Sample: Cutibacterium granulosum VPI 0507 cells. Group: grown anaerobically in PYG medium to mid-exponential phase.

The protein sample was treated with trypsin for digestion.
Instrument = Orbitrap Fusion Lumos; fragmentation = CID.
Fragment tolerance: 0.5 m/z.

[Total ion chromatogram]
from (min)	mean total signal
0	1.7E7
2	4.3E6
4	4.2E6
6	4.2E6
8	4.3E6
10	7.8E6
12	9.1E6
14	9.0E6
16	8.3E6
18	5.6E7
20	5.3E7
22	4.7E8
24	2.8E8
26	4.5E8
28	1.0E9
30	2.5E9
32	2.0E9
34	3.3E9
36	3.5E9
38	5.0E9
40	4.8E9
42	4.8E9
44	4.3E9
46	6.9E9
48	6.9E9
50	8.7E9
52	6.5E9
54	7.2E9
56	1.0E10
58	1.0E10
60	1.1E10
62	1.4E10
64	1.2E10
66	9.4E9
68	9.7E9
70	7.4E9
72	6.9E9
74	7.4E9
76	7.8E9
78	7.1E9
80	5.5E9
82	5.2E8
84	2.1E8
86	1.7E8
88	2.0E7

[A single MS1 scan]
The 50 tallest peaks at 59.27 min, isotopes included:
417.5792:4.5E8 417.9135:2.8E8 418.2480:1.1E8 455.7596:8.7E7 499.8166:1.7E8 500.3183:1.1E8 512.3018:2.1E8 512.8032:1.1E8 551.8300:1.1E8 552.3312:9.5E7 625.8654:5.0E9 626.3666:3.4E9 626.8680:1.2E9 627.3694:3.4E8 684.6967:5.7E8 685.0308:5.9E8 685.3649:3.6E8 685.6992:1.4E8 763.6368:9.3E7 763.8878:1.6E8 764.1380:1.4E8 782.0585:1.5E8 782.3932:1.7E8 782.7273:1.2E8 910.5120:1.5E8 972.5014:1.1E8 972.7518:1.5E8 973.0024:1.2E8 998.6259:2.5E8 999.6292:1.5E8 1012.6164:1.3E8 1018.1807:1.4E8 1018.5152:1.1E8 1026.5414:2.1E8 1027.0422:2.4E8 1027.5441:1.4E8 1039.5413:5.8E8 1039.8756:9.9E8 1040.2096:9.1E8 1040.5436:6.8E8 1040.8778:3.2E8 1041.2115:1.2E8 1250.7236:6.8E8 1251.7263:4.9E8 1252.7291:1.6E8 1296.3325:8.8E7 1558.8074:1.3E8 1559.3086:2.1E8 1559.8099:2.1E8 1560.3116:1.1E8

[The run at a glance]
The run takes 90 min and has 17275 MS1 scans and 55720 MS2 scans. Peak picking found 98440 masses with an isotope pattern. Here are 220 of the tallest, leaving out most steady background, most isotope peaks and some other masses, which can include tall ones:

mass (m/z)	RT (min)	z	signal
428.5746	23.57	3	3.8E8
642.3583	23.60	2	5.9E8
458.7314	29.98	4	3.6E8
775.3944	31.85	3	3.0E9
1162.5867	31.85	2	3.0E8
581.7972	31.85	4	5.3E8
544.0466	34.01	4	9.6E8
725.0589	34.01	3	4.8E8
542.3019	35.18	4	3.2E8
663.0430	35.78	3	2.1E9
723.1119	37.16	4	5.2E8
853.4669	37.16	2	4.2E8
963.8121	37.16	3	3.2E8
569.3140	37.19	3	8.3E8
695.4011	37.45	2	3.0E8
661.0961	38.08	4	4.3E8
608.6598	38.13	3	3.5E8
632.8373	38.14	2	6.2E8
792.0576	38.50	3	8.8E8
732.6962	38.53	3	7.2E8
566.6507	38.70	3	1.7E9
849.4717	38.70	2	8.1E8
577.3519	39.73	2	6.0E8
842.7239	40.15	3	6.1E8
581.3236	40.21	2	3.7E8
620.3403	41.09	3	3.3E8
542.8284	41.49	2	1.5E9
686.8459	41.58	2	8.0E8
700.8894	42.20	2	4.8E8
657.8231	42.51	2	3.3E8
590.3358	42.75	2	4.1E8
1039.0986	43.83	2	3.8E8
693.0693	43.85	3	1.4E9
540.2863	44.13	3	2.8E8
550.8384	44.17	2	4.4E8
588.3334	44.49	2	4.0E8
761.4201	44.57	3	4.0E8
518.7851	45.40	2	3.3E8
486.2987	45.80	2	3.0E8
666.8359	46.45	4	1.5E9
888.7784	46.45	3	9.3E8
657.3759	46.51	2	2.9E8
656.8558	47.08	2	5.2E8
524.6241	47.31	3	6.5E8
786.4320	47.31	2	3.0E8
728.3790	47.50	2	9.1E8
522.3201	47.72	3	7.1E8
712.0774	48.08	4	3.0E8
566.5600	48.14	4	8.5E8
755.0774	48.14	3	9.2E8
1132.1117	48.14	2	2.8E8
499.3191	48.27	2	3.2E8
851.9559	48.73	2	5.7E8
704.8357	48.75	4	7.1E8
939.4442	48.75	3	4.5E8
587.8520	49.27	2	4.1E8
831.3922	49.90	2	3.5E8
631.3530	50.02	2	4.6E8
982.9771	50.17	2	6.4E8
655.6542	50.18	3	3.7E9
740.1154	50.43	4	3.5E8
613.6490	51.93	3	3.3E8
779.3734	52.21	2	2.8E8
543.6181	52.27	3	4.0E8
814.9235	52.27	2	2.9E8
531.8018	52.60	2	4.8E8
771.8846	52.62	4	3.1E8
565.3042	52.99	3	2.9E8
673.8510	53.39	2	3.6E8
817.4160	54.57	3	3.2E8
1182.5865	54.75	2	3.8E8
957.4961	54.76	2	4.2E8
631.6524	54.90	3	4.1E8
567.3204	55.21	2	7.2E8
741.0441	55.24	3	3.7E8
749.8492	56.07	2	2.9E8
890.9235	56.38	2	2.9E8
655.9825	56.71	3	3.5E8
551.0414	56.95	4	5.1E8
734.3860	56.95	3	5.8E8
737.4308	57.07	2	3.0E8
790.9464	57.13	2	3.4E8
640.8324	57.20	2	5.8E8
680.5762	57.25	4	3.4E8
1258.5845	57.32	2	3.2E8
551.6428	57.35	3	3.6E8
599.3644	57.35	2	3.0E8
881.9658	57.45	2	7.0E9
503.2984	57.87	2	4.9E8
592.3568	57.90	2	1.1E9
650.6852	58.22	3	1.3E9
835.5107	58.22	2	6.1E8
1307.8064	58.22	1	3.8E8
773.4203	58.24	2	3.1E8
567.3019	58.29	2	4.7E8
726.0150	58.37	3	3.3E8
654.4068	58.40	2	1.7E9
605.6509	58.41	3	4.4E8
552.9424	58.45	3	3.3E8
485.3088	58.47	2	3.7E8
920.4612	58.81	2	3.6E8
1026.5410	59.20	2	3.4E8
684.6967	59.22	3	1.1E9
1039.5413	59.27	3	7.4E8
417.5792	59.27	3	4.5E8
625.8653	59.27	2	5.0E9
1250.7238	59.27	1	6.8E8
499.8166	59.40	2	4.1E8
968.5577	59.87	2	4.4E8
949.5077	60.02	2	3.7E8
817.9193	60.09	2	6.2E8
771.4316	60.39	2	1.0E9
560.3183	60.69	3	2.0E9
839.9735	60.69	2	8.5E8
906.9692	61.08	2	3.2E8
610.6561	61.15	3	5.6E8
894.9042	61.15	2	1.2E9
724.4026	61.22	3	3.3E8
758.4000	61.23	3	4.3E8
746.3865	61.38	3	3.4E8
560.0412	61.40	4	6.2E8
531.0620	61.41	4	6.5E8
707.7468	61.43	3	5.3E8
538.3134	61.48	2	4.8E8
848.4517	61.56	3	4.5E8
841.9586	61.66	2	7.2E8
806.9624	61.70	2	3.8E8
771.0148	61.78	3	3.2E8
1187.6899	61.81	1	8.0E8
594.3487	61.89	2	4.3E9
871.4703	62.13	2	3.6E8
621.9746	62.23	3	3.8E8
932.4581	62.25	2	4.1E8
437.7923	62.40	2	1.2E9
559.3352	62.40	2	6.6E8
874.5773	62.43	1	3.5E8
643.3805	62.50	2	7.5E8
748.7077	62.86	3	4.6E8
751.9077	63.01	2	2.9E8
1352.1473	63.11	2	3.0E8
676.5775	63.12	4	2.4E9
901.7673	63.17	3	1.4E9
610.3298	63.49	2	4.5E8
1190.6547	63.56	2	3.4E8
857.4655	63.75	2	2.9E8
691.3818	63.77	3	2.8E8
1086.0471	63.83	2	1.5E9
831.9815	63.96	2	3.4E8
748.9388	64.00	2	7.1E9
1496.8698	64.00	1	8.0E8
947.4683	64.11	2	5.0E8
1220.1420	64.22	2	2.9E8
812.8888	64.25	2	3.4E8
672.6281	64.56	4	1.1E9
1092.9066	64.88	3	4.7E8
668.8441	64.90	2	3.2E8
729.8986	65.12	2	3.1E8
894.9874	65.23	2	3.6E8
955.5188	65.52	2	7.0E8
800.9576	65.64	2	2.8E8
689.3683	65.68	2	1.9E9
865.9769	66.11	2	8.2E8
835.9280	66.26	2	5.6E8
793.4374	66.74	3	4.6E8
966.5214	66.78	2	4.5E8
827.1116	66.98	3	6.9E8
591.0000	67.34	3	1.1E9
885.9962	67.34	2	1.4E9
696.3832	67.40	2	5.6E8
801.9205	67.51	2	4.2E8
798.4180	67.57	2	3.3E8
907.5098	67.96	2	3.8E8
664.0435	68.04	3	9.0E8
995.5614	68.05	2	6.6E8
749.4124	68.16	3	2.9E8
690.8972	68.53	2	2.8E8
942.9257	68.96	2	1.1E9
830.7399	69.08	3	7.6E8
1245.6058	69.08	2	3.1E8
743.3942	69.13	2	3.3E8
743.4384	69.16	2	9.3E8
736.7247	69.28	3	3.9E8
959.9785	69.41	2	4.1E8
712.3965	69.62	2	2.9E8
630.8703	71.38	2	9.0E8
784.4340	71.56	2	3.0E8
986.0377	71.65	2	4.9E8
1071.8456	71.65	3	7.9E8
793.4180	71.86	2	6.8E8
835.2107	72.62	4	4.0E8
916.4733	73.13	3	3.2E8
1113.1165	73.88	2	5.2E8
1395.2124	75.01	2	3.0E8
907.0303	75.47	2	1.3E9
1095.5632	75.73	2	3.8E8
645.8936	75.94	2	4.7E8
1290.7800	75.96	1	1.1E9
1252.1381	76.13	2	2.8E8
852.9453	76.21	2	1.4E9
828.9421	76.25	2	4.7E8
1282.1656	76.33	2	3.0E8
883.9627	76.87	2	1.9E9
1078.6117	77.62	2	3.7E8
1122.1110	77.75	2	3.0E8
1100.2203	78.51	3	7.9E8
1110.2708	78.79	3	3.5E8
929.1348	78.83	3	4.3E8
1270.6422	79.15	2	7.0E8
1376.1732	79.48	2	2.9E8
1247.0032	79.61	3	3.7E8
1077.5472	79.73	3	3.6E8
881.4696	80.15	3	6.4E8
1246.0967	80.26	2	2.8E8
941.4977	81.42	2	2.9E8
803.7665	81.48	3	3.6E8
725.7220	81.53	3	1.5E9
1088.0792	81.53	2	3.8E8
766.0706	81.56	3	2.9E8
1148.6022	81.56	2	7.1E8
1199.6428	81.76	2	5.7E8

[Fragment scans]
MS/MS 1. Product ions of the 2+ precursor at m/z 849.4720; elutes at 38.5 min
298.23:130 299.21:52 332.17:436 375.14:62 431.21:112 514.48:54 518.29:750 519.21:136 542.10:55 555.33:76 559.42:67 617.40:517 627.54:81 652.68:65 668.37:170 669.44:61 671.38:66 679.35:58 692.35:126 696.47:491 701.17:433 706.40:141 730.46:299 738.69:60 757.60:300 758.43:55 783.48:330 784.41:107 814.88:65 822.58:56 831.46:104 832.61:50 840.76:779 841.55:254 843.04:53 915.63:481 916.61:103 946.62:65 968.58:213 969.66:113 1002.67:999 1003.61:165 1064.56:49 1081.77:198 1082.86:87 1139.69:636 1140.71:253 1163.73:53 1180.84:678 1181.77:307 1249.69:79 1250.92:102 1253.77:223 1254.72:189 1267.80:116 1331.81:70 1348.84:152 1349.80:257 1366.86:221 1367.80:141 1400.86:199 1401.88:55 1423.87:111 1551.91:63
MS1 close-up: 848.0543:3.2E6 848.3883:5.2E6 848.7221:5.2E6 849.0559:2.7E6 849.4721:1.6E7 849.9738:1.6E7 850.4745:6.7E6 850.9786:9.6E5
What each peak is: b3 = 298.23, y3 = 332.17, y4 = 431.21, y5 = 518.29, y5 M+1 = 519.21, b5 = 559.42, y6 = 617.40, y12 2+ = 627.54, b6-NH3 = 679.35, b6 = 696.47, y13 2+ = 701.17, y7 = 730.46, y14 2+ = 757.60, b7 = 783.48, b7 M+1 = 784.41, b8-H2O = 822.58, prec-H2O 2+ = 840.76, y9 = 915.63, y9 M+1 = 916.61, b9 = 968.58, b9 M+1 = 969.66, y10 = 1002.67, y10 M+1 = 1003.61, b10-NH3 = 1064.56, b10 = 1081.77, b10 M+1 = 1082.86, y11 = 1139.69, y11 M+1 = 1140.71, b11-NH3 = 1163.73, b11 = 1180.84, b11 M+1 = 1181.77, b12-H2O = 1249.69, y12 = 1253.77, y12 M+1 = 1254.72, b12 = 1267.80, b13-H2O = 1348.84, b13-NH3 = 1349.80, b13 = 1366.86, b13 M+1 = 1367.80, y13 = 1400.86, y13 M+1 = 1401.88, b14 = 1423.87, b15 = 1551.91
Suggested sequence: AIIFNHSGQIVSVGQK [0.99]

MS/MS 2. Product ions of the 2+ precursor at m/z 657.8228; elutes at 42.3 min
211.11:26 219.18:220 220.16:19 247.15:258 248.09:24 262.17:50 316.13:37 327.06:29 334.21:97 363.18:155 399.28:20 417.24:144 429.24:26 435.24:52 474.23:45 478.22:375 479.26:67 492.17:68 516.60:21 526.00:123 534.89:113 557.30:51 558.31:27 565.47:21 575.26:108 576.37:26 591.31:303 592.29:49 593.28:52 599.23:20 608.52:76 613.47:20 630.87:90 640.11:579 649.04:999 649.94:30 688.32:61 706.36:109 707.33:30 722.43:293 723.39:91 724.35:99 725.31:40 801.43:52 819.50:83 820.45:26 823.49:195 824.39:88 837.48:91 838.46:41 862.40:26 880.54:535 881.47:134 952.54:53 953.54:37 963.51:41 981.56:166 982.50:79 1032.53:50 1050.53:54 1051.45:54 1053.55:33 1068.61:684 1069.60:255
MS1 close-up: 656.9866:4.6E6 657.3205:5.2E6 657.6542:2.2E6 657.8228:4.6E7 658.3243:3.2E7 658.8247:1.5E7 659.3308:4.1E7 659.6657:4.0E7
What each peak is: a2 = 219.18, b2 = 247.15, y2 = 262.17, b3-H2O = 316.13, b3 = 334.21, y3 = 363.18, b4-H2O = 417.24, b4 = 435.24, b5-H2O = 474.23, y4 = 478.22, y4 M+1 = 479.26, b5 = 492.17, y10-H2O 2+ = 526.00, y10 2+ = 534.89, b6-H2O = 575.26, b6-H2O M+1 = 576.37, y5 = 591.31, y5 M+1 = 592.29, b6 = 593.28, y11 2+ = 608.52, prec-H2O 2+ = 649.04, b7-H2O = 706.36, b7-H2O M+1 = 707.33, y6 = 722.43, y6 M+1 = 723.39, b7 = 724.35, b7 M+1 = 725.31, b8-H2O = 819.50, b8-H2O M+1 = 820.45, y7 = 823.49, y7 M+1 = 824.39, b8 = 837.48, b8 M+1 = 838.46, y8-H2O = 862.40, y8 = 880.54, y8 M+1 = 881.47, b9 = 952.54, b9 M+1 = 953.54, y9-H2O = 963.51, y9 = 981.56, y9 M+1 = 982.50, y10-H2O = 1050.53, b10 = 1053.55, y10 = 1068.61, y10 M+1 = 1069.60
Suggested sequence: VFSTGTMLDTSR [0.99]

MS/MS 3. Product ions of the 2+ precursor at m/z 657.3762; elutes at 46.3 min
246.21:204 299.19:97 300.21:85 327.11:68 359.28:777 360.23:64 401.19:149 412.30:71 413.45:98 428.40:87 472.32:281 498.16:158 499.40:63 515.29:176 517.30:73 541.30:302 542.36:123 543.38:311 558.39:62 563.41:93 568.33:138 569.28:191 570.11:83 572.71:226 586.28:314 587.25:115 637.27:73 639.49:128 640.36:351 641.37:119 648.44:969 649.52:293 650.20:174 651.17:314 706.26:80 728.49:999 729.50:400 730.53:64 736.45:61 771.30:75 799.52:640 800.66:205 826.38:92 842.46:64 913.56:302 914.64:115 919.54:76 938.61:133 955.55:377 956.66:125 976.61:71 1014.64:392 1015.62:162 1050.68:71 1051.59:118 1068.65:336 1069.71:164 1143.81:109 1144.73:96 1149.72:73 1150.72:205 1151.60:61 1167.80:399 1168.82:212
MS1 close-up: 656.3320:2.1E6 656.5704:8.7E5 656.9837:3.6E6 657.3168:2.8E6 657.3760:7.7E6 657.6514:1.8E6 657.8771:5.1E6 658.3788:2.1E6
What each peak is: y2 = 246.21, b3 = 300.21, y3 = 359.28, y3 M+1 = 360.23, b4 = 401.19, y4 = 472.32, b5-NH3 = 498.16, b5 = 515.29, y5 = 543.38, a6 = 558.39, b6-H2O = 568.33, b6-NH3 = 569.28, b6-NH3 M+1 = 570.11, b6 = 586.28, b6 M+1 = 587.25, prec-H2O 2+ = 648.44, y7 = 728.49, y7 M+1 = 729.50, b8 = 771.30, y8 = 799.52, y8 M+1 = 800.66, b9 = 842.46, y9 = 913.56, y9 M+1 = 914.64, b10 = 955.55, b10 M+1 = 956.66, y10 = 1014.64, y10 M+1 = 1015.62, b11-H2O = 1050.68, b11-NH3 = 1051.59, b11 = 1068.65, b11 M+1 = 1069.71, b12-H2O = 1149.72, b12-NH3 = 1150.72, b12-NH3 M+1 = 1151.60, b12 = 1167.80, b12 M+1 = 1168.82
Suggested sequence: GIETNAANALLVK [0.99]

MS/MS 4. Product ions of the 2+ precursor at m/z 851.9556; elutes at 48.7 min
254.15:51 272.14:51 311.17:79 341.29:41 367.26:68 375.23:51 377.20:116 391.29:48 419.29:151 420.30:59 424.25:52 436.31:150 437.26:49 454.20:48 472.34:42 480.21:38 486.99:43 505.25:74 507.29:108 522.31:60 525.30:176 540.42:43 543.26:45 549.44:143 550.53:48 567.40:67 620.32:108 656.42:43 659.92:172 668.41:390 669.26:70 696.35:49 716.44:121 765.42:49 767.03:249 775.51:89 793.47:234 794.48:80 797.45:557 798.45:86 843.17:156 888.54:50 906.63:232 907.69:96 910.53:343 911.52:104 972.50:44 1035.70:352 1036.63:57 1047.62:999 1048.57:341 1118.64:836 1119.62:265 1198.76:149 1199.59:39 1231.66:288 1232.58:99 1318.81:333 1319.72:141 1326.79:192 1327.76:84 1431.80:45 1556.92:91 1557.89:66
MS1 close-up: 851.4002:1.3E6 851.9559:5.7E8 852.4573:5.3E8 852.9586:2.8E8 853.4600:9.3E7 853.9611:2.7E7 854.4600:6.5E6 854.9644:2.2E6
What each peak is: b3-H2O = 254.15, b3 = 272.14, b4-H2O = 367.26, y3 = 377.20, b5 = 472.34, y4 = 505.25, b6-H2O = 567.40, b7 = 656.42, y11 2+ = 659.92, y5 = 668.41, y5 M+1 = 669.26, y12 2+ = 716.44, y13 2+ = 767.03, b8-H2O = 775.51, b8 = 793.47, b8 M+1 = 794.48, y6 = 797.45, y6 M+1 = 798.45, prec-H2O 2+ = 843.17, b9-H2O = 888.54, b9 = 906.63, b9 M+1 = 907.69, y7 = 910.53, y7 M+1 = 911.52, b10 = 1035.70, b10 M+1 = 1036.63, y8 = 1047.62, y8 M+1 = 1048.57, y9 = 1118.64, y9 M+1 = 1119.62, b11 = 1198.76, b11 M+1 = 1199.59, y10 = 1231.66, y10 M+1 = 1232.58, y11 = 1318.81, y11 M+1 = 1319.72, b12 = 1326.79, b12 M+1 = 1327.76, y12 = 1431.80, b14 = 1556.92, b14 M+1 = 1557.89
Suggested sequence: GITISIAHIEYQTEK [0.99]

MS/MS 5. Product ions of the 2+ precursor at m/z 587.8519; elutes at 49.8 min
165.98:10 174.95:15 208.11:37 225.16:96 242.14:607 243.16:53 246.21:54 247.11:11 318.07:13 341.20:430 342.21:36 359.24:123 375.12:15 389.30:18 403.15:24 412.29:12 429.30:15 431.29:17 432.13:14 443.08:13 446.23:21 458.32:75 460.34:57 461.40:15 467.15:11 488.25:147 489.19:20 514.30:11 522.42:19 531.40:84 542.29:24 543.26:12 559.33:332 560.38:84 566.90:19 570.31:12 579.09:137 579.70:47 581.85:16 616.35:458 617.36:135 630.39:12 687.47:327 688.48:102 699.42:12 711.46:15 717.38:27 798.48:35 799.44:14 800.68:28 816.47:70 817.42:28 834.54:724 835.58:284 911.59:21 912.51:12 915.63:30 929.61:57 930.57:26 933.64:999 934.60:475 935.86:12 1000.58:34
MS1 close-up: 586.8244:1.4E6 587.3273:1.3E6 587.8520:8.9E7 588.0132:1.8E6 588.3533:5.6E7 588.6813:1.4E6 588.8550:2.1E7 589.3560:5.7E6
What each peak is: b2-NH3 = 225.16, b2 = 242.14, y2 = 246.21, b3 = 341.20, y3 = 359.24, y4 = 458.32, a4 = 460.34, b4 = 488.25, b4 M+1 = 489.19, y10 2+ or a5 = 531.40, y5 = 559.33, y5 M+1 = 560.38, prec-H2O 2+ = 579.09, y6 = 616.35, y6 M+1 = 617.36, y7 = 687.47, y7 M+1 = 688.48, b7 = 717.38, b8-H2O = 798.48, y8 = 834.54, y8 M+1 = 835.58, b9-H2O = 911.59, y9-H2O = 915.63, b9 = 929.61, b9 M+1 = 930.57, y9 = 933.64, y9 M+1 = 934.60, b10 = 1000.58
Suggested sequence: IQVFAGTVIAR [0.99]

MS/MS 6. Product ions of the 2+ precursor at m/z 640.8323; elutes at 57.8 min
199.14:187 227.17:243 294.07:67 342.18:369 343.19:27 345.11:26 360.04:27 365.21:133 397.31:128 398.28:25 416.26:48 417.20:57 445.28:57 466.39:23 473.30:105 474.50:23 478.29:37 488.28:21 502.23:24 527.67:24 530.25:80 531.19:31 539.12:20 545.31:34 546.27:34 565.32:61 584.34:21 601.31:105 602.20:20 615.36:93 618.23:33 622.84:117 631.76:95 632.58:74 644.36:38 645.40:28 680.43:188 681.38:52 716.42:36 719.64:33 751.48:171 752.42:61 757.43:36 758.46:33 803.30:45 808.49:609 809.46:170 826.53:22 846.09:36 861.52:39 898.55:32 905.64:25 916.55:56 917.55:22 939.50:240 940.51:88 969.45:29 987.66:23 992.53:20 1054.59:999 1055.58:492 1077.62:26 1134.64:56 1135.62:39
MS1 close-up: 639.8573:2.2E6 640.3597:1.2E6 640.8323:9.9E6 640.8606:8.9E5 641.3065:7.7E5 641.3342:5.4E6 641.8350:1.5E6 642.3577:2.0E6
What each peak is: a2 = 199.14, b2 = 227.17, y2 = 294.07, b3 = 342.18, y3 = 365.21, a4 = 445.28, b4 = 473.30, y4 = 478.29, a5 = 502.23, b5 = 530.25, b5 M+1 = 531.19, y5 = 565.32, b6 = 601.31, b6 M+1 = 602.20, prec-H2O 2+ = 631.76, y6 = 680.43, y6 M+1 = 681.38, b7 = 716.42, y7 = 751.48, y7 M+1 = 752.42, b8 = 803.30, y8 = 808.49, y8 M+1 = 809.46, b9 = 916.55, b9 M+1 = 917.55, y9 = 939.50, y9 M+1 = 940.51, b10-H2O = 969.45, y10 = 1054.59, y10 M+1 = 1055.58, b11 = 1134.64, b11 M+1 = 1135.62
Suggested sequence: LIDMGADSIAFK [0.99]

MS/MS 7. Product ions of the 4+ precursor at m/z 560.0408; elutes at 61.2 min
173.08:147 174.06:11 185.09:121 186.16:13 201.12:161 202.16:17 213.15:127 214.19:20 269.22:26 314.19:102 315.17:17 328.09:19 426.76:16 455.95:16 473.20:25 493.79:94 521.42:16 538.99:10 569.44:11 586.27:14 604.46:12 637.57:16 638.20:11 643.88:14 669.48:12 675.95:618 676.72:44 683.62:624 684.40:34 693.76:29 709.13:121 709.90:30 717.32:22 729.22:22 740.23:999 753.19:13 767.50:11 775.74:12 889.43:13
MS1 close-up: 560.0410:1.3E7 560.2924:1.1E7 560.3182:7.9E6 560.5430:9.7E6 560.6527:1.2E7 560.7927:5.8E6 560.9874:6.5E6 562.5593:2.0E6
What each peak is: a2 = 185.09, b2 = 213.15, y18 3+ = 675.95, y12 2+ = 693.76, y19 3+ = 709.13, y13 2+ = 729.22
Suggested sequence: IVDMNHAAVDASLEHLFQVK [0.99]

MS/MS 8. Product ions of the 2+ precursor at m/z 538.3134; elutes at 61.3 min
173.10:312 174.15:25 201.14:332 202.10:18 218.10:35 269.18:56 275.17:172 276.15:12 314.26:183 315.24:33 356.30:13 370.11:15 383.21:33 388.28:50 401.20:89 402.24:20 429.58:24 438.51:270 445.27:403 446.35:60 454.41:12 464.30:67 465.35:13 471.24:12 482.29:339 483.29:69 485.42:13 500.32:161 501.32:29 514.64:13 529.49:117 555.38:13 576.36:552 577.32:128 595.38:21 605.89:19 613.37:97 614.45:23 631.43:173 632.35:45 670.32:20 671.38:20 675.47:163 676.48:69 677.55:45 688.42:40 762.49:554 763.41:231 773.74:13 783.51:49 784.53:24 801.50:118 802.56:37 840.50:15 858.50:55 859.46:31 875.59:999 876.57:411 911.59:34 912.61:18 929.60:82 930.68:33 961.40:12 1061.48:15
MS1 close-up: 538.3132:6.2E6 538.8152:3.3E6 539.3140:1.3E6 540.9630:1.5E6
What each peak is: a2 = 173.10, b2 = 201.14, y2 = 218.10, y3 = 275.17, b3 = 314.26, b4-H2O = 383.21, y4 = 388.28, b4 = 401.20, b4 M+1 = 402.24, y9 2+ = 438.51, y5 = 445.27, y5 M+1 = 446.35, b5-H2O = 482.29, b5-H2O M+1 = 483.29, b5 = 500.32, b5 M+1 = 501.32, prec-H2O 2+ = 529.49, y6 = 576.36, y6 M+1 = 577.32, b6-H2O = 613.37, b6-H2O M+1 = 614.45, b6 = 631.43, b6 M+1 = 632.35, b7-NH3 = 671.38, y7 = 675.47, y7 M+1 = 676.48, b7 = 688.42, y8 = 762.49, y8 M+1 = 763.41, b8-H2O = 783.51, b8-H2O M+1 = 784.53, b8 = 801.50, b8 M+1 = 802.56, b9-H2O = 840.50, y9 = 875.59, y9 M+1 = 876.57, b10-H2O = 911.59, b10-H2O M+1 = 912.61, b10 = 929.60, b10 M+1 = 930.68
Suggested sequence: SILSVMGLGAK [0.99]

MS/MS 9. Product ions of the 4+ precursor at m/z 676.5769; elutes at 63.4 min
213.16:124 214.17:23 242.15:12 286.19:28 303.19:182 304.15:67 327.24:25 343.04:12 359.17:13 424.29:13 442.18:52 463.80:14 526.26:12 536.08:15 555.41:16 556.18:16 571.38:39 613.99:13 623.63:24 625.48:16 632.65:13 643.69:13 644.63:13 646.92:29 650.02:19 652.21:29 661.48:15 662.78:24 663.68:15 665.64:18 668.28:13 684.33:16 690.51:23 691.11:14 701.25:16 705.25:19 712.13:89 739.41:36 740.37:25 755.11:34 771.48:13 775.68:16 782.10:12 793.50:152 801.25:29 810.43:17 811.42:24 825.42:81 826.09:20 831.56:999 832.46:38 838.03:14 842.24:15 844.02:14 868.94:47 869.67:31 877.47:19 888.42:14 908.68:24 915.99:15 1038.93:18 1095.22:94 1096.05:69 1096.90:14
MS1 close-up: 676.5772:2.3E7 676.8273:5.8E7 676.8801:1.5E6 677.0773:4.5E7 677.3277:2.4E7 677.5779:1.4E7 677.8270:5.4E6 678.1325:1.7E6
What each peak is: b2 = 213.16, y2 = 303.19, b3 = 327.24, b4 = 442.18, b5 = 571.38, y19 3+ = 712.13, y6 = 739.41, y21 3+ or y7-NH3 = 793.50, y22-H2O 3+ or y22-NH3 3+ = 825.42, y16 2+ = 908.68
Suggested sequence: VLNDEFGIEHGIMTTVHAYTGDQR [0.99]

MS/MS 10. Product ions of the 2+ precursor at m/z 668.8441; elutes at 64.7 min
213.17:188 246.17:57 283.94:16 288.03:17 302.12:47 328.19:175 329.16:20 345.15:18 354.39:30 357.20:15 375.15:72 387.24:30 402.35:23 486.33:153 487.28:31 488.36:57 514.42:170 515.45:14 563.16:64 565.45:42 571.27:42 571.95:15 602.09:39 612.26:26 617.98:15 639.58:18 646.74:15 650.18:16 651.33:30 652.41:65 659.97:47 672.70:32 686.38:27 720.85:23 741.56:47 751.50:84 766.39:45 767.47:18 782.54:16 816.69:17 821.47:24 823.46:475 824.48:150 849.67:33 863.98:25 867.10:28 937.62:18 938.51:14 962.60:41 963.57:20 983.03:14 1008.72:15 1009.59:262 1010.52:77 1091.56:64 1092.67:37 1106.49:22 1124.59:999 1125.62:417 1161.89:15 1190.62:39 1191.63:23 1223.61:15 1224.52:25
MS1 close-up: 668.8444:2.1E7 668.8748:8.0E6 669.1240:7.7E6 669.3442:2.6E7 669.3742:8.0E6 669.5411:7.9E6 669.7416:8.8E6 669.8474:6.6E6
What each peak is: b2 = 213.17, y2 = 246.17, b3 = 328.19, y3 = 375.15, a4 = 486.33, y4 = 488.36, b4 = 514.42, b4 M+1 = 515.45, b5 = 571.27, y10 2+ = 612.26, y5 = 651.33, prec-H2O 2+ = 659.97, b6 = 686.38, y6 = 766.39, y6 M+1 = 767.47, a7 = 821.47, y7 = 823.46, y7 M+1 = 824.48, b8 = 962.60, b8 M+1 = 963.57, y8 = 1009.59, y8 M+1 = 1010.52, b9 = 1091.56, b9 M+1 = 1092.67, y9-H2O = 1106.49, y9 = 1124.59, y9 M+1 = 1125.62, b10 = 1190.62, b10 M+1 = 1191.63
Suggested sequence: IVDWGDYLEVK [0.99]

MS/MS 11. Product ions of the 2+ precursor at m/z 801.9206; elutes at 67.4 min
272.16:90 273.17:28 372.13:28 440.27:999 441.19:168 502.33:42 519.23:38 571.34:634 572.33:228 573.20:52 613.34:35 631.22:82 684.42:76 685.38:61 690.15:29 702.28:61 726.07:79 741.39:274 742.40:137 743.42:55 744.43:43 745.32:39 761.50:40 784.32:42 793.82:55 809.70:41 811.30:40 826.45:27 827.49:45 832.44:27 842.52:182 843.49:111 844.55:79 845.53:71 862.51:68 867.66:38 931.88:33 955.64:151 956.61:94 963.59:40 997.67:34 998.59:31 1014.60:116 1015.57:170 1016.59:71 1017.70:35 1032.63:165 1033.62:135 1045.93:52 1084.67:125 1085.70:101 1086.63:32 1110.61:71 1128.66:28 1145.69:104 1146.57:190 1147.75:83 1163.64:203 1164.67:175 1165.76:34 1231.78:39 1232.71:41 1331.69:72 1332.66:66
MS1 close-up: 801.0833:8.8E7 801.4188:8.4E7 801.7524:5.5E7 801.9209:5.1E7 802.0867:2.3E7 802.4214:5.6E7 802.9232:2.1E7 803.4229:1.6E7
What each peak is: y2 = 272.16, b4 = 372.13, y4 = 440.27, y4 M+1 = 441.19, b5-NH3 = 502.33, b5 = 519.23, y5 = 571.34, y5 M+1 = 572.33, b6-NH3 = 631.22, y6 = 684.42, y7 = 741.39, y7 M+1 = 742.40, b7 = 761.50, y8 = 842.52, y8 M+1 = 843.49, b8 = 862.51, y9 = 955.64, y9 M+1 = 956.61, b10-H2O = 1014.60, b10-NH3 = 1015.57, b10-NH3 M+1 = 1016.59, b10 = 1032.63, b10 M+1 = 1033.62, y10 = 1084.67, y10 M+1 = 1085.70, b11-H2O = 1145.69, b11-NH3 = 1146.57, b11-NH3 M+1 = 1147.75, b11 = 1163.64, b11 M+1 = 1164.67, y11 = 1231.78, a12 = 1232.71, b13 = 1331.69, b13 M+1 = 1332.66
Suggested sequence: SLGNFELTGLMPAPR [0.99]

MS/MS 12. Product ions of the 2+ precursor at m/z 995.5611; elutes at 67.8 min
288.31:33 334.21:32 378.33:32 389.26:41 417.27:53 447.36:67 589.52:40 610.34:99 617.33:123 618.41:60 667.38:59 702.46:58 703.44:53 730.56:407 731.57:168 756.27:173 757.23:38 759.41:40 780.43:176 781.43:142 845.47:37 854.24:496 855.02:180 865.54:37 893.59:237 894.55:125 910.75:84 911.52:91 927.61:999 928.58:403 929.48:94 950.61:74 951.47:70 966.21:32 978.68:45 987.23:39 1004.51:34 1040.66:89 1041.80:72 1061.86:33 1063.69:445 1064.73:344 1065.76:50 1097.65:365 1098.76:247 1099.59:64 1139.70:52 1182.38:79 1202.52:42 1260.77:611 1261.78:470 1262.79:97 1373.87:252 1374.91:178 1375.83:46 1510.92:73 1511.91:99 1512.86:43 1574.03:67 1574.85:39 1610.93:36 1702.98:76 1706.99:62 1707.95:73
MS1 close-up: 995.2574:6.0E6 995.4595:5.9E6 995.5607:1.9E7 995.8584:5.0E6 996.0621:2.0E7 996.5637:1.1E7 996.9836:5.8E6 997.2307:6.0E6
What each peak is: y2 = 288.31, y3 = 417.27, a6 = 589.52, b6 = 617.33, b6 M+1 = 618.41, a7 = 702.46, b7 = 730.56, b7 M+1 = 731.57, y13 2+ = 756.27, y6 = 759.41, y15 2+ = 854.24, a8 = 865.54, b8 = 893.59, b8 M+1 = 894.55, y16 2+ = 910.75, y8 = 927.61, y8 M+1 = 928.58, b9 = 950.61, y9 = 1040.66, y9 M+1 = 1041.80, b10 = 1063.69, b10 M+1 = 1064.73, y10 = 1097.65, y10 M+1 = 1098.76, y11 = 1260.77, y11 M+1 = 1261.78, y12 = 1373.87, y12 M+1 = 1374.91, y13 = 1510.92, b15 = 1574.03, b15 M+1 = 1574.85, b16 = 1702.98, y15 = 1706.99, y15 M+1 = 1707.95
Suggested sequence: GILPVHLYGLPANLDEIR [0.99]

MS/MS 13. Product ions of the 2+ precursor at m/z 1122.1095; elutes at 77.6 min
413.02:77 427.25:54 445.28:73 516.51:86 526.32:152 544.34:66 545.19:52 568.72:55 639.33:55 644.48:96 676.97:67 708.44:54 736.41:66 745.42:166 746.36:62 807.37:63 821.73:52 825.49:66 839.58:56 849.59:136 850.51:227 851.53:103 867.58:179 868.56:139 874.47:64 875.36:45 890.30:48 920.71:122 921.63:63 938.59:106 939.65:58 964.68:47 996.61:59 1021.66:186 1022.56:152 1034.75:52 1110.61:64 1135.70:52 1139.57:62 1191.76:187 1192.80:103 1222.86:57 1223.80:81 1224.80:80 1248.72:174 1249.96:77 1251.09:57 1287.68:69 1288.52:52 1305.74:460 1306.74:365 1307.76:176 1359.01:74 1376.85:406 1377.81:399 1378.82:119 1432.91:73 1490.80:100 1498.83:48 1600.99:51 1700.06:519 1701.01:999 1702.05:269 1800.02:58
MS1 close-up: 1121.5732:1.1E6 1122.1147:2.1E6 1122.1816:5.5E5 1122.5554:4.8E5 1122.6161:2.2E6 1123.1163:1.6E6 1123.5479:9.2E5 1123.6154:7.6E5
What each peak is: b4-H2O = 427.25, b4 = 445.28, y6 or a5 = 516.51, b5-H2O = 526.32, b5 = 544.34, y8 = 644.48, y9 = 745.42, y9 M+1 = 746.36, a8 = 839.58, b8-H2O = 849.59, y19 2+ = 850.51, b8 = 867.58, y10 = 874.47, y10 M+1 = 875.36, b9-H2O = 920.71, b9 = 938.59, b9 M+1 = 939.65, y11 = 1021.66, y11 M+1 = 1022.56, b11-H2O = 1034.75, y13 = 1191.76, y13 M+1 = 1192.80, b13 = 1222.86, y14 = 1248.72, y15-H2O = 1287.68, y15-H2O M+1 = 1288.52, y15 = 1305.74, y15 M+1 = 1306.74, y16 = 1376.85, y16 M+1 = 1377.81, b15 = 1498.83, y19 = 1700.06
Suggested sequence: MLSIVPLLAGGGLFETGAGGSAPK [0.90]

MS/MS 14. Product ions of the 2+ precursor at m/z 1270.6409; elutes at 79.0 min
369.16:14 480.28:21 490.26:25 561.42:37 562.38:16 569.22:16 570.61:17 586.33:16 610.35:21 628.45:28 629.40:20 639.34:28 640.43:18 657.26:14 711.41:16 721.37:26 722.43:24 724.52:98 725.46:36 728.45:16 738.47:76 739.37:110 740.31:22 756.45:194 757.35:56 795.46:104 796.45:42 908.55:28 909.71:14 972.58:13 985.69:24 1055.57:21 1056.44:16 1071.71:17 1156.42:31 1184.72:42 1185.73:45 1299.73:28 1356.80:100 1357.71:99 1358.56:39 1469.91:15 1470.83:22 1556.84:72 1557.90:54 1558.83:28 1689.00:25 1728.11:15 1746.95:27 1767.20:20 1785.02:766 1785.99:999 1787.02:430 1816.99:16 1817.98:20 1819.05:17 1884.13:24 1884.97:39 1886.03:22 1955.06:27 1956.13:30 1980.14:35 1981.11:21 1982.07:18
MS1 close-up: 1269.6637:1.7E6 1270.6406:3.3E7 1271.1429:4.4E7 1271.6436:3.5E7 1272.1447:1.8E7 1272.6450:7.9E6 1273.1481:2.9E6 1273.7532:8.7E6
What each peak is: y4 = 490.26, y5 = 561.42, y5 M+1 = 562.38, b6-H2O = 639.34, y6 = 724.52, y6 M+1 = 725.46, b7-H2O = 738.47, b7-NH3 = 739.37, b7-NH3 M+1 = 740.31, b7 = 756.45, b7 M+1 = 757.35, y7 = 795.46, y7 M+1 = 796.45, y8 = 908.55, y8 M+1 = 909.71, y9 = 1055.57, y9 M+1 = 1056.44, y21 2+ = 1156.42, y11 = 1299.73, y12 = 1356.80, y12 M+1 = 1357.71, y14 = 1556.84, y14 M+1 = 1557.90, y16 = 1785.02, y16 M+1 = 1785.99, b17 = 1816.99, b17 M+1 = 1817.98, y17 = 1884.13, y18 = 1955.06, y18 M+1 = 1956.13, b18 = 1980.14, b18 M+1 = 1981.11
Suggested sequence: TQLQDAVPMSLGDEFIAYATTLR [0.99]

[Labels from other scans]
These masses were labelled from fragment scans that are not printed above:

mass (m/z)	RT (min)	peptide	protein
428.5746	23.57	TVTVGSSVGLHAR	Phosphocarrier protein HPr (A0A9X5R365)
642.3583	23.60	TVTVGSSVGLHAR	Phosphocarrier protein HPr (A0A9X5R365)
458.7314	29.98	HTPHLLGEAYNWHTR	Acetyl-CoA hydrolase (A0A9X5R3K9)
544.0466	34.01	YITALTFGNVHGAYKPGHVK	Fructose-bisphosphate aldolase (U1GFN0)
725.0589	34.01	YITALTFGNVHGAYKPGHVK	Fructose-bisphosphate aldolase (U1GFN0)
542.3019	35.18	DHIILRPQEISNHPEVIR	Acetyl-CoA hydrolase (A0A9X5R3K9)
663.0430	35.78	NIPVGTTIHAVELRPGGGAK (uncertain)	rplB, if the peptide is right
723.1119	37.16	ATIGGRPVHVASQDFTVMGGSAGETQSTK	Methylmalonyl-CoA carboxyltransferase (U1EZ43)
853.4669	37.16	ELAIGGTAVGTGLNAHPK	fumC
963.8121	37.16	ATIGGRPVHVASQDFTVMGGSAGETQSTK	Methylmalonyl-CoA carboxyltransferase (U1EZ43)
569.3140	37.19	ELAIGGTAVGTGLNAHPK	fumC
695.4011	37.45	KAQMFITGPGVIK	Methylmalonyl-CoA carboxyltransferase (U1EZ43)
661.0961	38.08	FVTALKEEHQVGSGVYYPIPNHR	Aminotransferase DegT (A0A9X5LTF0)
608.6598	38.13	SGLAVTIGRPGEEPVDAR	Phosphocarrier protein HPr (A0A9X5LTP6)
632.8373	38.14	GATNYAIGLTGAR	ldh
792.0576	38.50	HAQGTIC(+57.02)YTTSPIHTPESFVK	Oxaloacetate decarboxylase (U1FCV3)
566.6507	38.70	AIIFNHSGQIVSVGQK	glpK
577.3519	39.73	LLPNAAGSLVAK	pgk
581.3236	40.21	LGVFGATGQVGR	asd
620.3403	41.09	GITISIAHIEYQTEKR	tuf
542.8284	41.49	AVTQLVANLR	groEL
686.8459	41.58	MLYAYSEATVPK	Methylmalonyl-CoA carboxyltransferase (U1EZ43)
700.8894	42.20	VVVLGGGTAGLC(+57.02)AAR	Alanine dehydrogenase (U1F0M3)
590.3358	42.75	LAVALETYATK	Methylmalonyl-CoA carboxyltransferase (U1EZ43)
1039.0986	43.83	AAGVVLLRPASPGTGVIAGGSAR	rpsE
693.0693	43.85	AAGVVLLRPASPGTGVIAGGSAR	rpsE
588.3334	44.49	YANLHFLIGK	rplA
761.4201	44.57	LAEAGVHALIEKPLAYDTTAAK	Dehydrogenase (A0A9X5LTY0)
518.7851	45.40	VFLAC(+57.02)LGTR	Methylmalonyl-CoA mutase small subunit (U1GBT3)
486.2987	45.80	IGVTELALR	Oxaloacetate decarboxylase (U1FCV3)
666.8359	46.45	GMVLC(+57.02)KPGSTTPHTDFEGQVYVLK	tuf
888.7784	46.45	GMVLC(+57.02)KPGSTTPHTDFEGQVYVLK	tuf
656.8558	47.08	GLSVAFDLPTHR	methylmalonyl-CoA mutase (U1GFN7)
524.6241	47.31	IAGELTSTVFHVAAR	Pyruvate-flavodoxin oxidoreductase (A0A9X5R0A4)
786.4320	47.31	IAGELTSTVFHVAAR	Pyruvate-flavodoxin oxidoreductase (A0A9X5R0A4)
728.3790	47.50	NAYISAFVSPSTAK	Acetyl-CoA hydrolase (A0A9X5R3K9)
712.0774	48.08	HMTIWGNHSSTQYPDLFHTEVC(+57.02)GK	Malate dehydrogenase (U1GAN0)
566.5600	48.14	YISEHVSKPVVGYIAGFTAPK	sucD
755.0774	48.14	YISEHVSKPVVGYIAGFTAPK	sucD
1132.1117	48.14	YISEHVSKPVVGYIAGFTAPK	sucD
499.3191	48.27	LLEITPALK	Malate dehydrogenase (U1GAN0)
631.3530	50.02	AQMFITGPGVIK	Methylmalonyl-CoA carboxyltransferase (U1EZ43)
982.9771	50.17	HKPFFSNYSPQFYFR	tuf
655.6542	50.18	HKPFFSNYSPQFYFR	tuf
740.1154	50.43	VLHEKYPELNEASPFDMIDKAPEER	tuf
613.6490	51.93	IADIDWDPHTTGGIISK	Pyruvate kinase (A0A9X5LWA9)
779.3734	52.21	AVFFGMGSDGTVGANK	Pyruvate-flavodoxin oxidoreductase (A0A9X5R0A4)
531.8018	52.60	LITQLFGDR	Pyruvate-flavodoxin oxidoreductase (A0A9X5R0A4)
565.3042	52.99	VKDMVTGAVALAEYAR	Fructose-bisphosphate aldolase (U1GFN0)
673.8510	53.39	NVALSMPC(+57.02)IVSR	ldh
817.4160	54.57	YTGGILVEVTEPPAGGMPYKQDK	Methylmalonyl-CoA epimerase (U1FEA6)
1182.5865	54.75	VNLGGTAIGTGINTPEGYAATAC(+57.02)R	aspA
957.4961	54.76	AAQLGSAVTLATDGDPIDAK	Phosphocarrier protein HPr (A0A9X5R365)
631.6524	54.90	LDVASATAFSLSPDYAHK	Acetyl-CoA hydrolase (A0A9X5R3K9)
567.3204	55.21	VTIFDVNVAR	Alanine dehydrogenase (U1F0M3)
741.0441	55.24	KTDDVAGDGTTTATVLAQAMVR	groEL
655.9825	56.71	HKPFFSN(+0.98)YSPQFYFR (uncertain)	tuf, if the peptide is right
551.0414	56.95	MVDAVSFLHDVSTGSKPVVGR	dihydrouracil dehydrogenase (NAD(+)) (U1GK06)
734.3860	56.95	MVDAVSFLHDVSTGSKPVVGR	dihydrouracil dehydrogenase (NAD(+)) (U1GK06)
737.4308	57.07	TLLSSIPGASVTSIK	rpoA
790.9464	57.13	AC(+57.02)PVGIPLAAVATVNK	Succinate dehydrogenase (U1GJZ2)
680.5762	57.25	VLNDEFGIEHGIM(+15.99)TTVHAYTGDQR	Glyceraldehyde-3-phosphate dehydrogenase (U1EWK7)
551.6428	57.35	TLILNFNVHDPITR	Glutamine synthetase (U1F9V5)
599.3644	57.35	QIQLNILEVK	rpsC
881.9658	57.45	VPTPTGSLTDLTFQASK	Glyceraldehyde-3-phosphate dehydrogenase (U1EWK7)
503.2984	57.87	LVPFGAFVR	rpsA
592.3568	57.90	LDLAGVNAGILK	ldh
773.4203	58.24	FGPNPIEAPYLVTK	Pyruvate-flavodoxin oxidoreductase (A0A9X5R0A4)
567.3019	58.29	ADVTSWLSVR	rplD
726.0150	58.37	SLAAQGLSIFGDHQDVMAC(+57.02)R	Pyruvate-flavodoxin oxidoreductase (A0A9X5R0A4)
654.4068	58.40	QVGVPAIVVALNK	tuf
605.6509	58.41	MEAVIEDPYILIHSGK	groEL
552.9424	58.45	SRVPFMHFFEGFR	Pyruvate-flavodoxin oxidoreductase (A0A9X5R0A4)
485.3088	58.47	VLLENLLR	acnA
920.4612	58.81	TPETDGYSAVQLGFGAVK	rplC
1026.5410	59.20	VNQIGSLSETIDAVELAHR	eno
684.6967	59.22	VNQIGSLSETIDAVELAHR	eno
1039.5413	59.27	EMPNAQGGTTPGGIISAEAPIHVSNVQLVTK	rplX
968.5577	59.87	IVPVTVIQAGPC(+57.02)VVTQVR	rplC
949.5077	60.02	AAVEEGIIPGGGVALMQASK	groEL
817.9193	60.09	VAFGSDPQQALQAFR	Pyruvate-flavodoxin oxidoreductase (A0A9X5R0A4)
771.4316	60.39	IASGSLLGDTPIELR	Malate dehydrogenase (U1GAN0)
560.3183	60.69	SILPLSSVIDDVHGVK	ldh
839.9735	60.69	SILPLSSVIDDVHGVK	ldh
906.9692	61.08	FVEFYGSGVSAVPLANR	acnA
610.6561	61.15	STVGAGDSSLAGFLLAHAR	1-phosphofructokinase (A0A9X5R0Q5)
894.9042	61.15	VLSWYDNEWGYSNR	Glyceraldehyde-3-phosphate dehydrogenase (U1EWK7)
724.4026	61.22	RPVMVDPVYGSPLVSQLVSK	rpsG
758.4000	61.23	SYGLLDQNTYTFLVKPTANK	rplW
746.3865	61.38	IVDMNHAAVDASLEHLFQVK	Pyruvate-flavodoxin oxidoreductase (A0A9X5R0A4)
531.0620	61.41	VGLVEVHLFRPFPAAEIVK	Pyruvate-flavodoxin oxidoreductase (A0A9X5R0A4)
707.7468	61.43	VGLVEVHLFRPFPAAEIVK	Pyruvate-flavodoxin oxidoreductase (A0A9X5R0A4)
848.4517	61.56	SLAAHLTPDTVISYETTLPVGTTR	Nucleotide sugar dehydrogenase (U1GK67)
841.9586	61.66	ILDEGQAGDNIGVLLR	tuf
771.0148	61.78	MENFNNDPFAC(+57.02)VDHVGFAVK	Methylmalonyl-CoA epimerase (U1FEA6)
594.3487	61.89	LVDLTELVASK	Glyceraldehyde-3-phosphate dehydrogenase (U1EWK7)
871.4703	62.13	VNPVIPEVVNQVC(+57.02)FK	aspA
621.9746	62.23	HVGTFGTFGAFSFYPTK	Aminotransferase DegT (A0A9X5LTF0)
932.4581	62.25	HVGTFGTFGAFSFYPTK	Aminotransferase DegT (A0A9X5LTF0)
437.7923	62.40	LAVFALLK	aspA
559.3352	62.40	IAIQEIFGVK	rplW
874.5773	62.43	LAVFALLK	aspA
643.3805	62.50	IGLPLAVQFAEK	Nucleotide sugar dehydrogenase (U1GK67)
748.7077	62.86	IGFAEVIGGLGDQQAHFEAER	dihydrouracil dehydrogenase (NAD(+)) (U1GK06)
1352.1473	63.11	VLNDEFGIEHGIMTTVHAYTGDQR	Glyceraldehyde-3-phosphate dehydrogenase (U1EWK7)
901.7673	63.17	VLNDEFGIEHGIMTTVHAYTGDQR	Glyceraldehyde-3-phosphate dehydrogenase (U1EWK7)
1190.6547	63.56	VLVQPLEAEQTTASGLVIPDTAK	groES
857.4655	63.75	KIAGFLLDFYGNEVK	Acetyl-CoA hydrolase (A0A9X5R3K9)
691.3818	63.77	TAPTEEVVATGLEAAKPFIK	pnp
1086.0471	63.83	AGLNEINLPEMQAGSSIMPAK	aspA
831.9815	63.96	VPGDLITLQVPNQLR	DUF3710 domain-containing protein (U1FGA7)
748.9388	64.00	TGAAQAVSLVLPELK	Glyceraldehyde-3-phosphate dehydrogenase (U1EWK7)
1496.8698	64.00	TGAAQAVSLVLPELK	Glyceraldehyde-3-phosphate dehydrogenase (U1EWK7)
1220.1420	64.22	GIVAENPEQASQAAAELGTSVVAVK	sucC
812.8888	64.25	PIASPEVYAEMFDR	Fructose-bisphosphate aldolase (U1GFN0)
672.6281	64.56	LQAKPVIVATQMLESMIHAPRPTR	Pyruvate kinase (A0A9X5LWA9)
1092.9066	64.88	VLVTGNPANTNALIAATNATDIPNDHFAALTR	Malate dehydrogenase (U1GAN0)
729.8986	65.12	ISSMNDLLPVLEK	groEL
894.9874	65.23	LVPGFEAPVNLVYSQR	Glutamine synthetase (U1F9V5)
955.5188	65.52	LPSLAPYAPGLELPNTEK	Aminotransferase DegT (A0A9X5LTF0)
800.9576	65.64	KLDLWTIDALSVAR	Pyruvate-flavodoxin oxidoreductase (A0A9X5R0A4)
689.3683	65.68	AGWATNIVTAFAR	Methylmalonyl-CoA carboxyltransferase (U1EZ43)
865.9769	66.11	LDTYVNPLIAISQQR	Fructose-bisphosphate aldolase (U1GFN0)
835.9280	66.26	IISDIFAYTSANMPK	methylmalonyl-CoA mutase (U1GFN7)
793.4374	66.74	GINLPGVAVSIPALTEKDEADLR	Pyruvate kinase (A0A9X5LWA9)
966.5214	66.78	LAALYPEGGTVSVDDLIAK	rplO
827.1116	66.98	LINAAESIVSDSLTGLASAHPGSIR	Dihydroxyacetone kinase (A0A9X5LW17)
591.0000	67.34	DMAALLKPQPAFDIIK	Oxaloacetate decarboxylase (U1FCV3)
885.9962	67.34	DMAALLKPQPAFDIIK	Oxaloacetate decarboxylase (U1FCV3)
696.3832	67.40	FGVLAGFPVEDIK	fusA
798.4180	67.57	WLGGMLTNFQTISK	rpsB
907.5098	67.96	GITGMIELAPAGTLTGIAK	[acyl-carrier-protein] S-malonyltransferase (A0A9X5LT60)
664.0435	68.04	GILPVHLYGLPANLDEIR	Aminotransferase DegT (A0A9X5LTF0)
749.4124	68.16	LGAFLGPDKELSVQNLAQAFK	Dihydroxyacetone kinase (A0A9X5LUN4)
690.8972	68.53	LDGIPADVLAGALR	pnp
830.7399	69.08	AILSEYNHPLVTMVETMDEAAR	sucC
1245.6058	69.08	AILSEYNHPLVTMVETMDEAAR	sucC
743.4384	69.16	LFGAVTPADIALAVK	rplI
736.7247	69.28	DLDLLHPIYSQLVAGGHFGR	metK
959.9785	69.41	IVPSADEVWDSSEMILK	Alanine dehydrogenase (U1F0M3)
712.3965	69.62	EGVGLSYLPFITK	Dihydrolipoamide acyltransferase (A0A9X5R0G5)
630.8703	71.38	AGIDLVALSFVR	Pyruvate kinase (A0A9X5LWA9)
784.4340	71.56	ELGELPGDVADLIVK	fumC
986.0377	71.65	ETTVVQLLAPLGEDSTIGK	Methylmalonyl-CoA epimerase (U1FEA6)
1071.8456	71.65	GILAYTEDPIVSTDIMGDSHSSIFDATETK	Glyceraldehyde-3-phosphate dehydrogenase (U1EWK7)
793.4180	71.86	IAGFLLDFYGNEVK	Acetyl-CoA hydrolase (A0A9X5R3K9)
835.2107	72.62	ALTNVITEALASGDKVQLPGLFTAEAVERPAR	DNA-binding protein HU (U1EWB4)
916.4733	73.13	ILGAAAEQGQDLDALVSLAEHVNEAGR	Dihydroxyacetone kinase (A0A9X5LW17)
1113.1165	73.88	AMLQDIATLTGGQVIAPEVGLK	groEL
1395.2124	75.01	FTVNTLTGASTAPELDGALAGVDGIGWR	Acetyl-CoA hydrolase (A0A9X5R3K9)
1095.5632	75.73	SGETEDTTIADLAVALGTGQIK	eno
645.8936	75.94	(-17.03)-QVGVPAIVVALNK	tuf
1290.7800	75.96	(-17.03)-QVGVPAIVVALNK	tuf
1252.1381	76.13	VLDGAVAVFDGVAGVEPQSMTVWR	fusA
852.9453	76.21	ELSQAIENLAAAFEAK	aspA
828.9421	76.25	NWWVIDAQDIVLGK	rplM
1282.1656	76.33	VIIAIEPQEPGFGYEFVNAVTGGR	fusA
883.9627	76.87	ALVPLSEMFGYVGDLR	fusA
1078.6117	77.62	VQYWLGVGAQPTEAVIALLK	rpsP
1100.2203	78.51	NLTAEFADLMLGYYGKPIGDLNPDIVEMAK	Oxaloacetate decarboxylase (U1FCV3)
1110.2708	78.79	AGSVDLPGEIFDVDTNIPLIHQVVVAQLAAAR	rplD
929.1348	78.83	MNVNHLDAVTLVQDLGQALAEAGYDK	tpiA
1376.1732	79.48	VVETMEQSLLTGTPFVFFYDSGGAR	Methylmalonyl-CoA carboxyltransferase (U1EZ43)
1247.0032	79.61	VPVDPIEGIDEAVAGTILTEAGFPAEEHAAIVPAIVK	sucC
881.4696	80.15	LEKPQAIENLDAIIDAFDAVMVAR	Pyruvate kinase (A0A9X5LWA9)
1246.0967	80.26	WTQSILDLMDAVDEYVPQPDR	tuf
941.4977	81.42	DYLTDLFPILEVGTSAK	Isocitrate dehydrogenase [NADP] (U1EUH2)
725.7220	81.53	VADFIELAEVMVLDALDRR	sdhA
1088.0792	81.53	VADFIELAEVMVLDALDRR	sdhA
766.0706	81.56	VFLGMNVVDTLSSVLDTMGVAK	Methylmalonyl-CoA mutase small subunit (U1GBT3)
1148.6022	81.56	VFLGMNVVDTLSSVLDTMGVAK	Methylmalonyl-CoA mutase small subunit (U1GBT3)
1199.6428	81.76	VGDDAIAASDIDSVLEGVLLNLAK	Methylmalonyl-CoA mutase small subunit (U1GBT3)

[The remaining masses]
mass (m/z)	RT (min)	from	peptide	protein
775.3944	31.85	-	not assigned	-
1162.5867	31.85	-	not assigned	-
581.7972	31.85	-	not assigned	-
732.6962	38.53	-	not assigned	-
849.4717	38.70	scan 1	AIIFNHSGQIVSVGQK	glpK
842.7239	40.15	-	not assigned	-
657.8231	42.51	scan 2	VFSTGTMLDTSR	ldh
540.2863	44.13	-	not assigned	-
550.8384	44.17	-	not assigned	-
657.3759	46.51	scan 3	GIETNAANALLVK	eno
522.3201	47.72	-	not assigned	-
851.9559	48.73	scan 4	GITISIAHIEYQTEK	tuf
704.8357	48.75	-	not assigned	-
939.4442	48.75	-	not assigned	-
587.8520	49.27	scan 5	IQVFAGTVIAR	rplS
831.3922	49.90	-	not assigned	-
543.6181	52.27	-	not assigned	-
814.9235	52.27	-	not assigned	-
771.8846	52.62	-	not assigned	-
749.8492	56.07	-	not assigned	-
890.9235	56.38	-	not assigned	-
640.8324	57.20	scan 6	LIDMGADSIAFK	Oxaloacetate decarboxylase (U1FCV3)
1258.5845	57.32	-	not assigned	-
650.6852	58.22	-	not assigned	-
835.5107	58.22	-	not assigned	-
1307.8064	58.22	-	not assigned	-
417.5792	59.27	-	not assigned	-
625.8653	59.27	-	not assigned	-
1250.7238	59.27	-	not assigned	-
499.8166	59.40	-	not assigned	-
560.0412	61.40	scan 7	IVDMNHAAVDASLEHLFQVK	Pyruvate-flavodoxin oxidoreductase (A0A9X5R0A4)
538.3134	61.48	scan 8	SILSVMGLGAK	Phosphocarrier protein HPr (A0A9X5LTP6)
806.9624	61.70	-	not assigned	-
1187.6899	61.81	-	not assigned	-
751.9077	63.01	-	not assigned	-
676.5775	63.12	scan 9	VLNDEFGIEHGIMTTVHAYTGDQR	Glyceraldehyde-3-phosphate dehydrogenase (U1EWK7)
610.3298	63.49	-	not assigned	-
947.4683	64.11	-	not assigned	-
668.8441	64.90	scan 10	IVDWGDYLEVK	Methylmalonyl-CoA carboxyltransferase (U1EZ43)
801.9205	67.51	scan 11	SLGNFELTGLMPAPR	dnaK
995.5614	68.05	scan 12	GILPVHLYGLPANLDEIR	Aminotransferase DegT (A0A9X5LTF0)
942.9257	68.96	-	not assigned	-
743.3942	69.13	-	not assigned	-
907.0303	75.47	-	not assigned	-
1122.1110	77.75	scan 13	MLSIVPLLAGGGLFETGAGGSAPK	Isocitrate dehydrogenase [NADP] (U1EUH2)
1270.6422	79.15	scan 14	TQLQDAVPMSLGDEFIAYATTLR	aspA
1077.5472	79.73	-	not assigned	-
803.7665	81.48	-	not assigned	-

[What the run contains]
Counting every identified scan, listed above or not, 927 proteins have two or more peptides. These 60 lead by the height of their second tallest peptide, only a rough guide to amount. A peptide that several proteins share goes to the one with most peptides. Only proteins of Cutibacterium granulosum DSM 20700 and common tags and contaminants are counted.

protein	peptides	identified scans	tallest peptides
Glyceraldehyde-3-phosphate dehydrogenase (H641_06730, U1EWK7)	41	283	7.1E9 7.0E9 4.3E9
Elongation factor Tu (tuf, A0A9X5LVN5)	61	486	3.7E9 1.7E9 1.5E9
Aspartate ammonia-lyase (aspA, U1EXG3)	37	162	1.5E9 1.4E9 1.2E9
L-lactate dehydrogenase (ldh, U1FA75)	32	77	2.0E9 1.1E9 6.2E8
Elongation factor G (fusA, A0A9X5LUN3)	49	244	1.9E9 1.0E9 5.6E8
Malate dehydrogenase (H641_08667, U1GAN0)	19	120	1.7E9 1.0E9 4.7E8
Pyruvate kinase (L860_01990, A0A9X5LWA9)	33	137	1.1E9 9.0E8 6.4E8
Oxaloacetate decarboxylase (H641_04583, U1FCV3)	43	305	1.4E9 8.8E8 7.9E8
Fructose-bisphosphate aldolase (H641_04568, U1GFN0)	33	139	9.6E8 8.2E8 3.4E8
Methylmalonyl-CoA carboxyltransferase (H641_04588, U1EZ43)	47	181	1.9E9 8.0E8 5.2E8
Aminotransferase DegT (L860_08845, A0A9X5LTF0)	35	129	9.0E8 7.0E8 4.3E8
Acetyl-CoA hydrolase (L860_06380, A0A9X5R3K9)	41	220	9.1E8 6.8E8 4.1E8
Pyruvate-flavodoxin oxidoreductase (L860_08700, A0A9X5R0A4)	93	384	1.4E9 6.5E8 6.5E8
Methylmalonyl-CoA mutase small subunit (H641_07692, U1GBT3)	33	135	7.1E8 5.7E8 3.3E8
Chaperonin GroEL (groEL, A0A9X5R4R2)	34	164	1.5E9 5.2E8 4.4E8
methylmalonyl-CoA mutase (H641_07687, U1GFN7)	30	152	5.6E8 5.2E8 1.3E8
Alanine dehydrogenase (H641_02918, U1F0M3)	20	157	7.2E8 4.8E8 4.1E8
Large ribosomal subunit protein uL4 (rplD, U1F7X2)	15	34	6.4E8 4.7E8 1.6E8
dihydrouracil dehydrogenase (NAD(+)) (H641_03827, U1GK06)	43	226	5.8E8 4.6E8 2.4E8
Nucleotide sugar dehydrogenase (H641_03702, U1GK67)	25	83	7.5E8 4.5E8 1.8E8
Triosephosphate isomerase (tpiA, U1GGV1)	22	94	4.4E8 4.3E8 1.1E8
Large ribosomal subunit protein uL23 (rplW, U1ETM8)	9	24	6.6E8 4.3E8 1.5E8
Phosphocarrier protein HPr (L860_08830, A0A9X5R365)	7	114	5.9E8 4.2E8 1.5E7
Enolase (eno, U1F899)	27	132	1.1E9 3.8E8 2.9E8
Chaperonin GroEL (groEL, A0A9X5LSW1)	32	321	7.5E8 3.7E8 3.7E8
Succinate--CoA ligase [ADP-forming] subunit beta (sucC, U1FB21)	20	98	7.6E8 3.7E8 2.9E8
Glutamine synthetase (H641_07422, U1F9V5)	27	98	3.6E8 3.6E8 2.2E8
Large ribosomal subunit protein uL3 (rplC, A0A9X5R3R7)	7	23	4.4E8 3.6E8 3.4E7
Phosphocarrier protein HPr (L860_09585, A0A9X5LTP6)	8	34	4.8E8 3.5E8 4.9E7
Methylmalonyl-CoA epimerase (H641_01898, U1FEA6)	18	133	4.9E8 3.4E8 3.2E8
Fumarate hydratase class II (fumC, A0A9X5LTD8)	46	227	8.3E8 3.3E8 3.0E8
Aconitate hydratase (acnA, U1GJL3)	29	79	3.7E8 3.2E8 2.4E8
Dihydroxyacetone kinase (L860_00830, A0A9X5LW17)	16	54	6.9E8 3.2E8 2.3E8
Isocitrate dehydrogenase [NADP] (H641_08677, U1EUH2)	37	68	3.0E8 2.9E8 1.7E8
Polyribonucleotide nucleotidyltransferase (pnp, U1F923)	37	90	2.8E8 2.8E8 2.5E8
Succinate--CoA ligase [ADP-forming] subunit alpha (sucD, U1EX27)	33	271	9.2E8 2.7E8 1.9E8
Vitamin B12-dependent ribonucleotide reductase (H641_01046, U1FF72)	30	84	2.8E8 2.7E8 2.1E8
Small ribosomal subunit protein uS5 (rpsE, U1ETP5)	19	45	1.4E9 2.7E8 1.8E8
Phosphoglycerate kinase (pgk, A0A9X5LUR8)	33	124	6.0E8 2.6E8 2.1E8
Small ribosomal subunit protein uS2 (rpsB, U1FGR2)	15	40	3.3E8 2.5E8 1.7E8
DNA-directed RNA polymerase subunit alpha (rpoA, A0A9X5R4P3)	25	56	3.0E8 2.4E8 2.1E8
Succinate dehydrogenase (H641_00502, U1GJZ2)	16	40	3.4E8 2.4E8 9.7E7
Succinate dehydrogenase (sdhA, A0A9X5LTU8)	42	149	1.5E9 2.3E8 1.9E8
[acyl-carrier-protein] S-malonyltransferase (L860_07730, A0A9X5LT60)	21	49	3.8E8 2.3E8 2.1E8
Large ribosomal subunit protein uL16 (rplP, U1ETN3)	7	15	2.3E8 2.3E8 1.1E8
Large ribosomal subunit protein uL13 (rplM, U1G9I8)	9	67	4.7E8 2.2E8 7.9E7
Glycerol kinase (glpK, A0A9X5LUC9)	30	106	1.7E9 2.1E8 1.6E8
DNA-binding protein HU (H641_07015, U1EWB4)	5	11	4.0E8 2.1E8 2.8E7
Aspartate--tRNA(Asp/Asn) ligase (aspS, A0A9X5LU67)	25	68	2.8E8 2.0E8 1.7E8
Inosine 5-monophosphate dehydrogenase (H641_06233, U1F9W0)	23	56	2.5E8 2.0E8 8.0E7
Phosphoenolpyruvate-protein phosphotransferase (L860_09580, A0A9X5R305)	24	46	2.5E8 2.0E8 1.3E8
Dihydrolipoamide acyltransferase (L860_08340, A0A9X5R0G5)	11	31	2.9E8 2.0E8 4.0E7
Chaperone protein DnaK (dnaK, U1FCX6)	34	125	4.2E8 1.9E8 1.6E8
Uncharacterized protein (L860_00850, A0A9X5LUT5)	22	105	2.4E8 1.9E8 1.7E8
Small ribosomal subunit protein uS11 (rpsK, U1G9K7)	7	45	2.4E8 1.9E8 6.0E7
(4Fe-4S) protein (L860_08665, A0A9X5LU36)	21	41	2.0E8 1.9E8 1.8E8
Pyridoxal 5'-phosphate synthase subunit PdxS (pdxS, A0A9X5R423)	14	34	2.6E8 1.9E8 9.9E7
Large ribosomal subunit protein uL2 (rplB, U1F6P6)	14	54	2.1E9 1.8E8 1.4E8
Dehydrogenase (L860_08840, A0A9X5LTY0)	19	48	4.0E8 1.8E8 5.6E7
ATP synthase subunit beta (atpD, U1F213)	21	45	2.2E8 1.8E8 1.5E8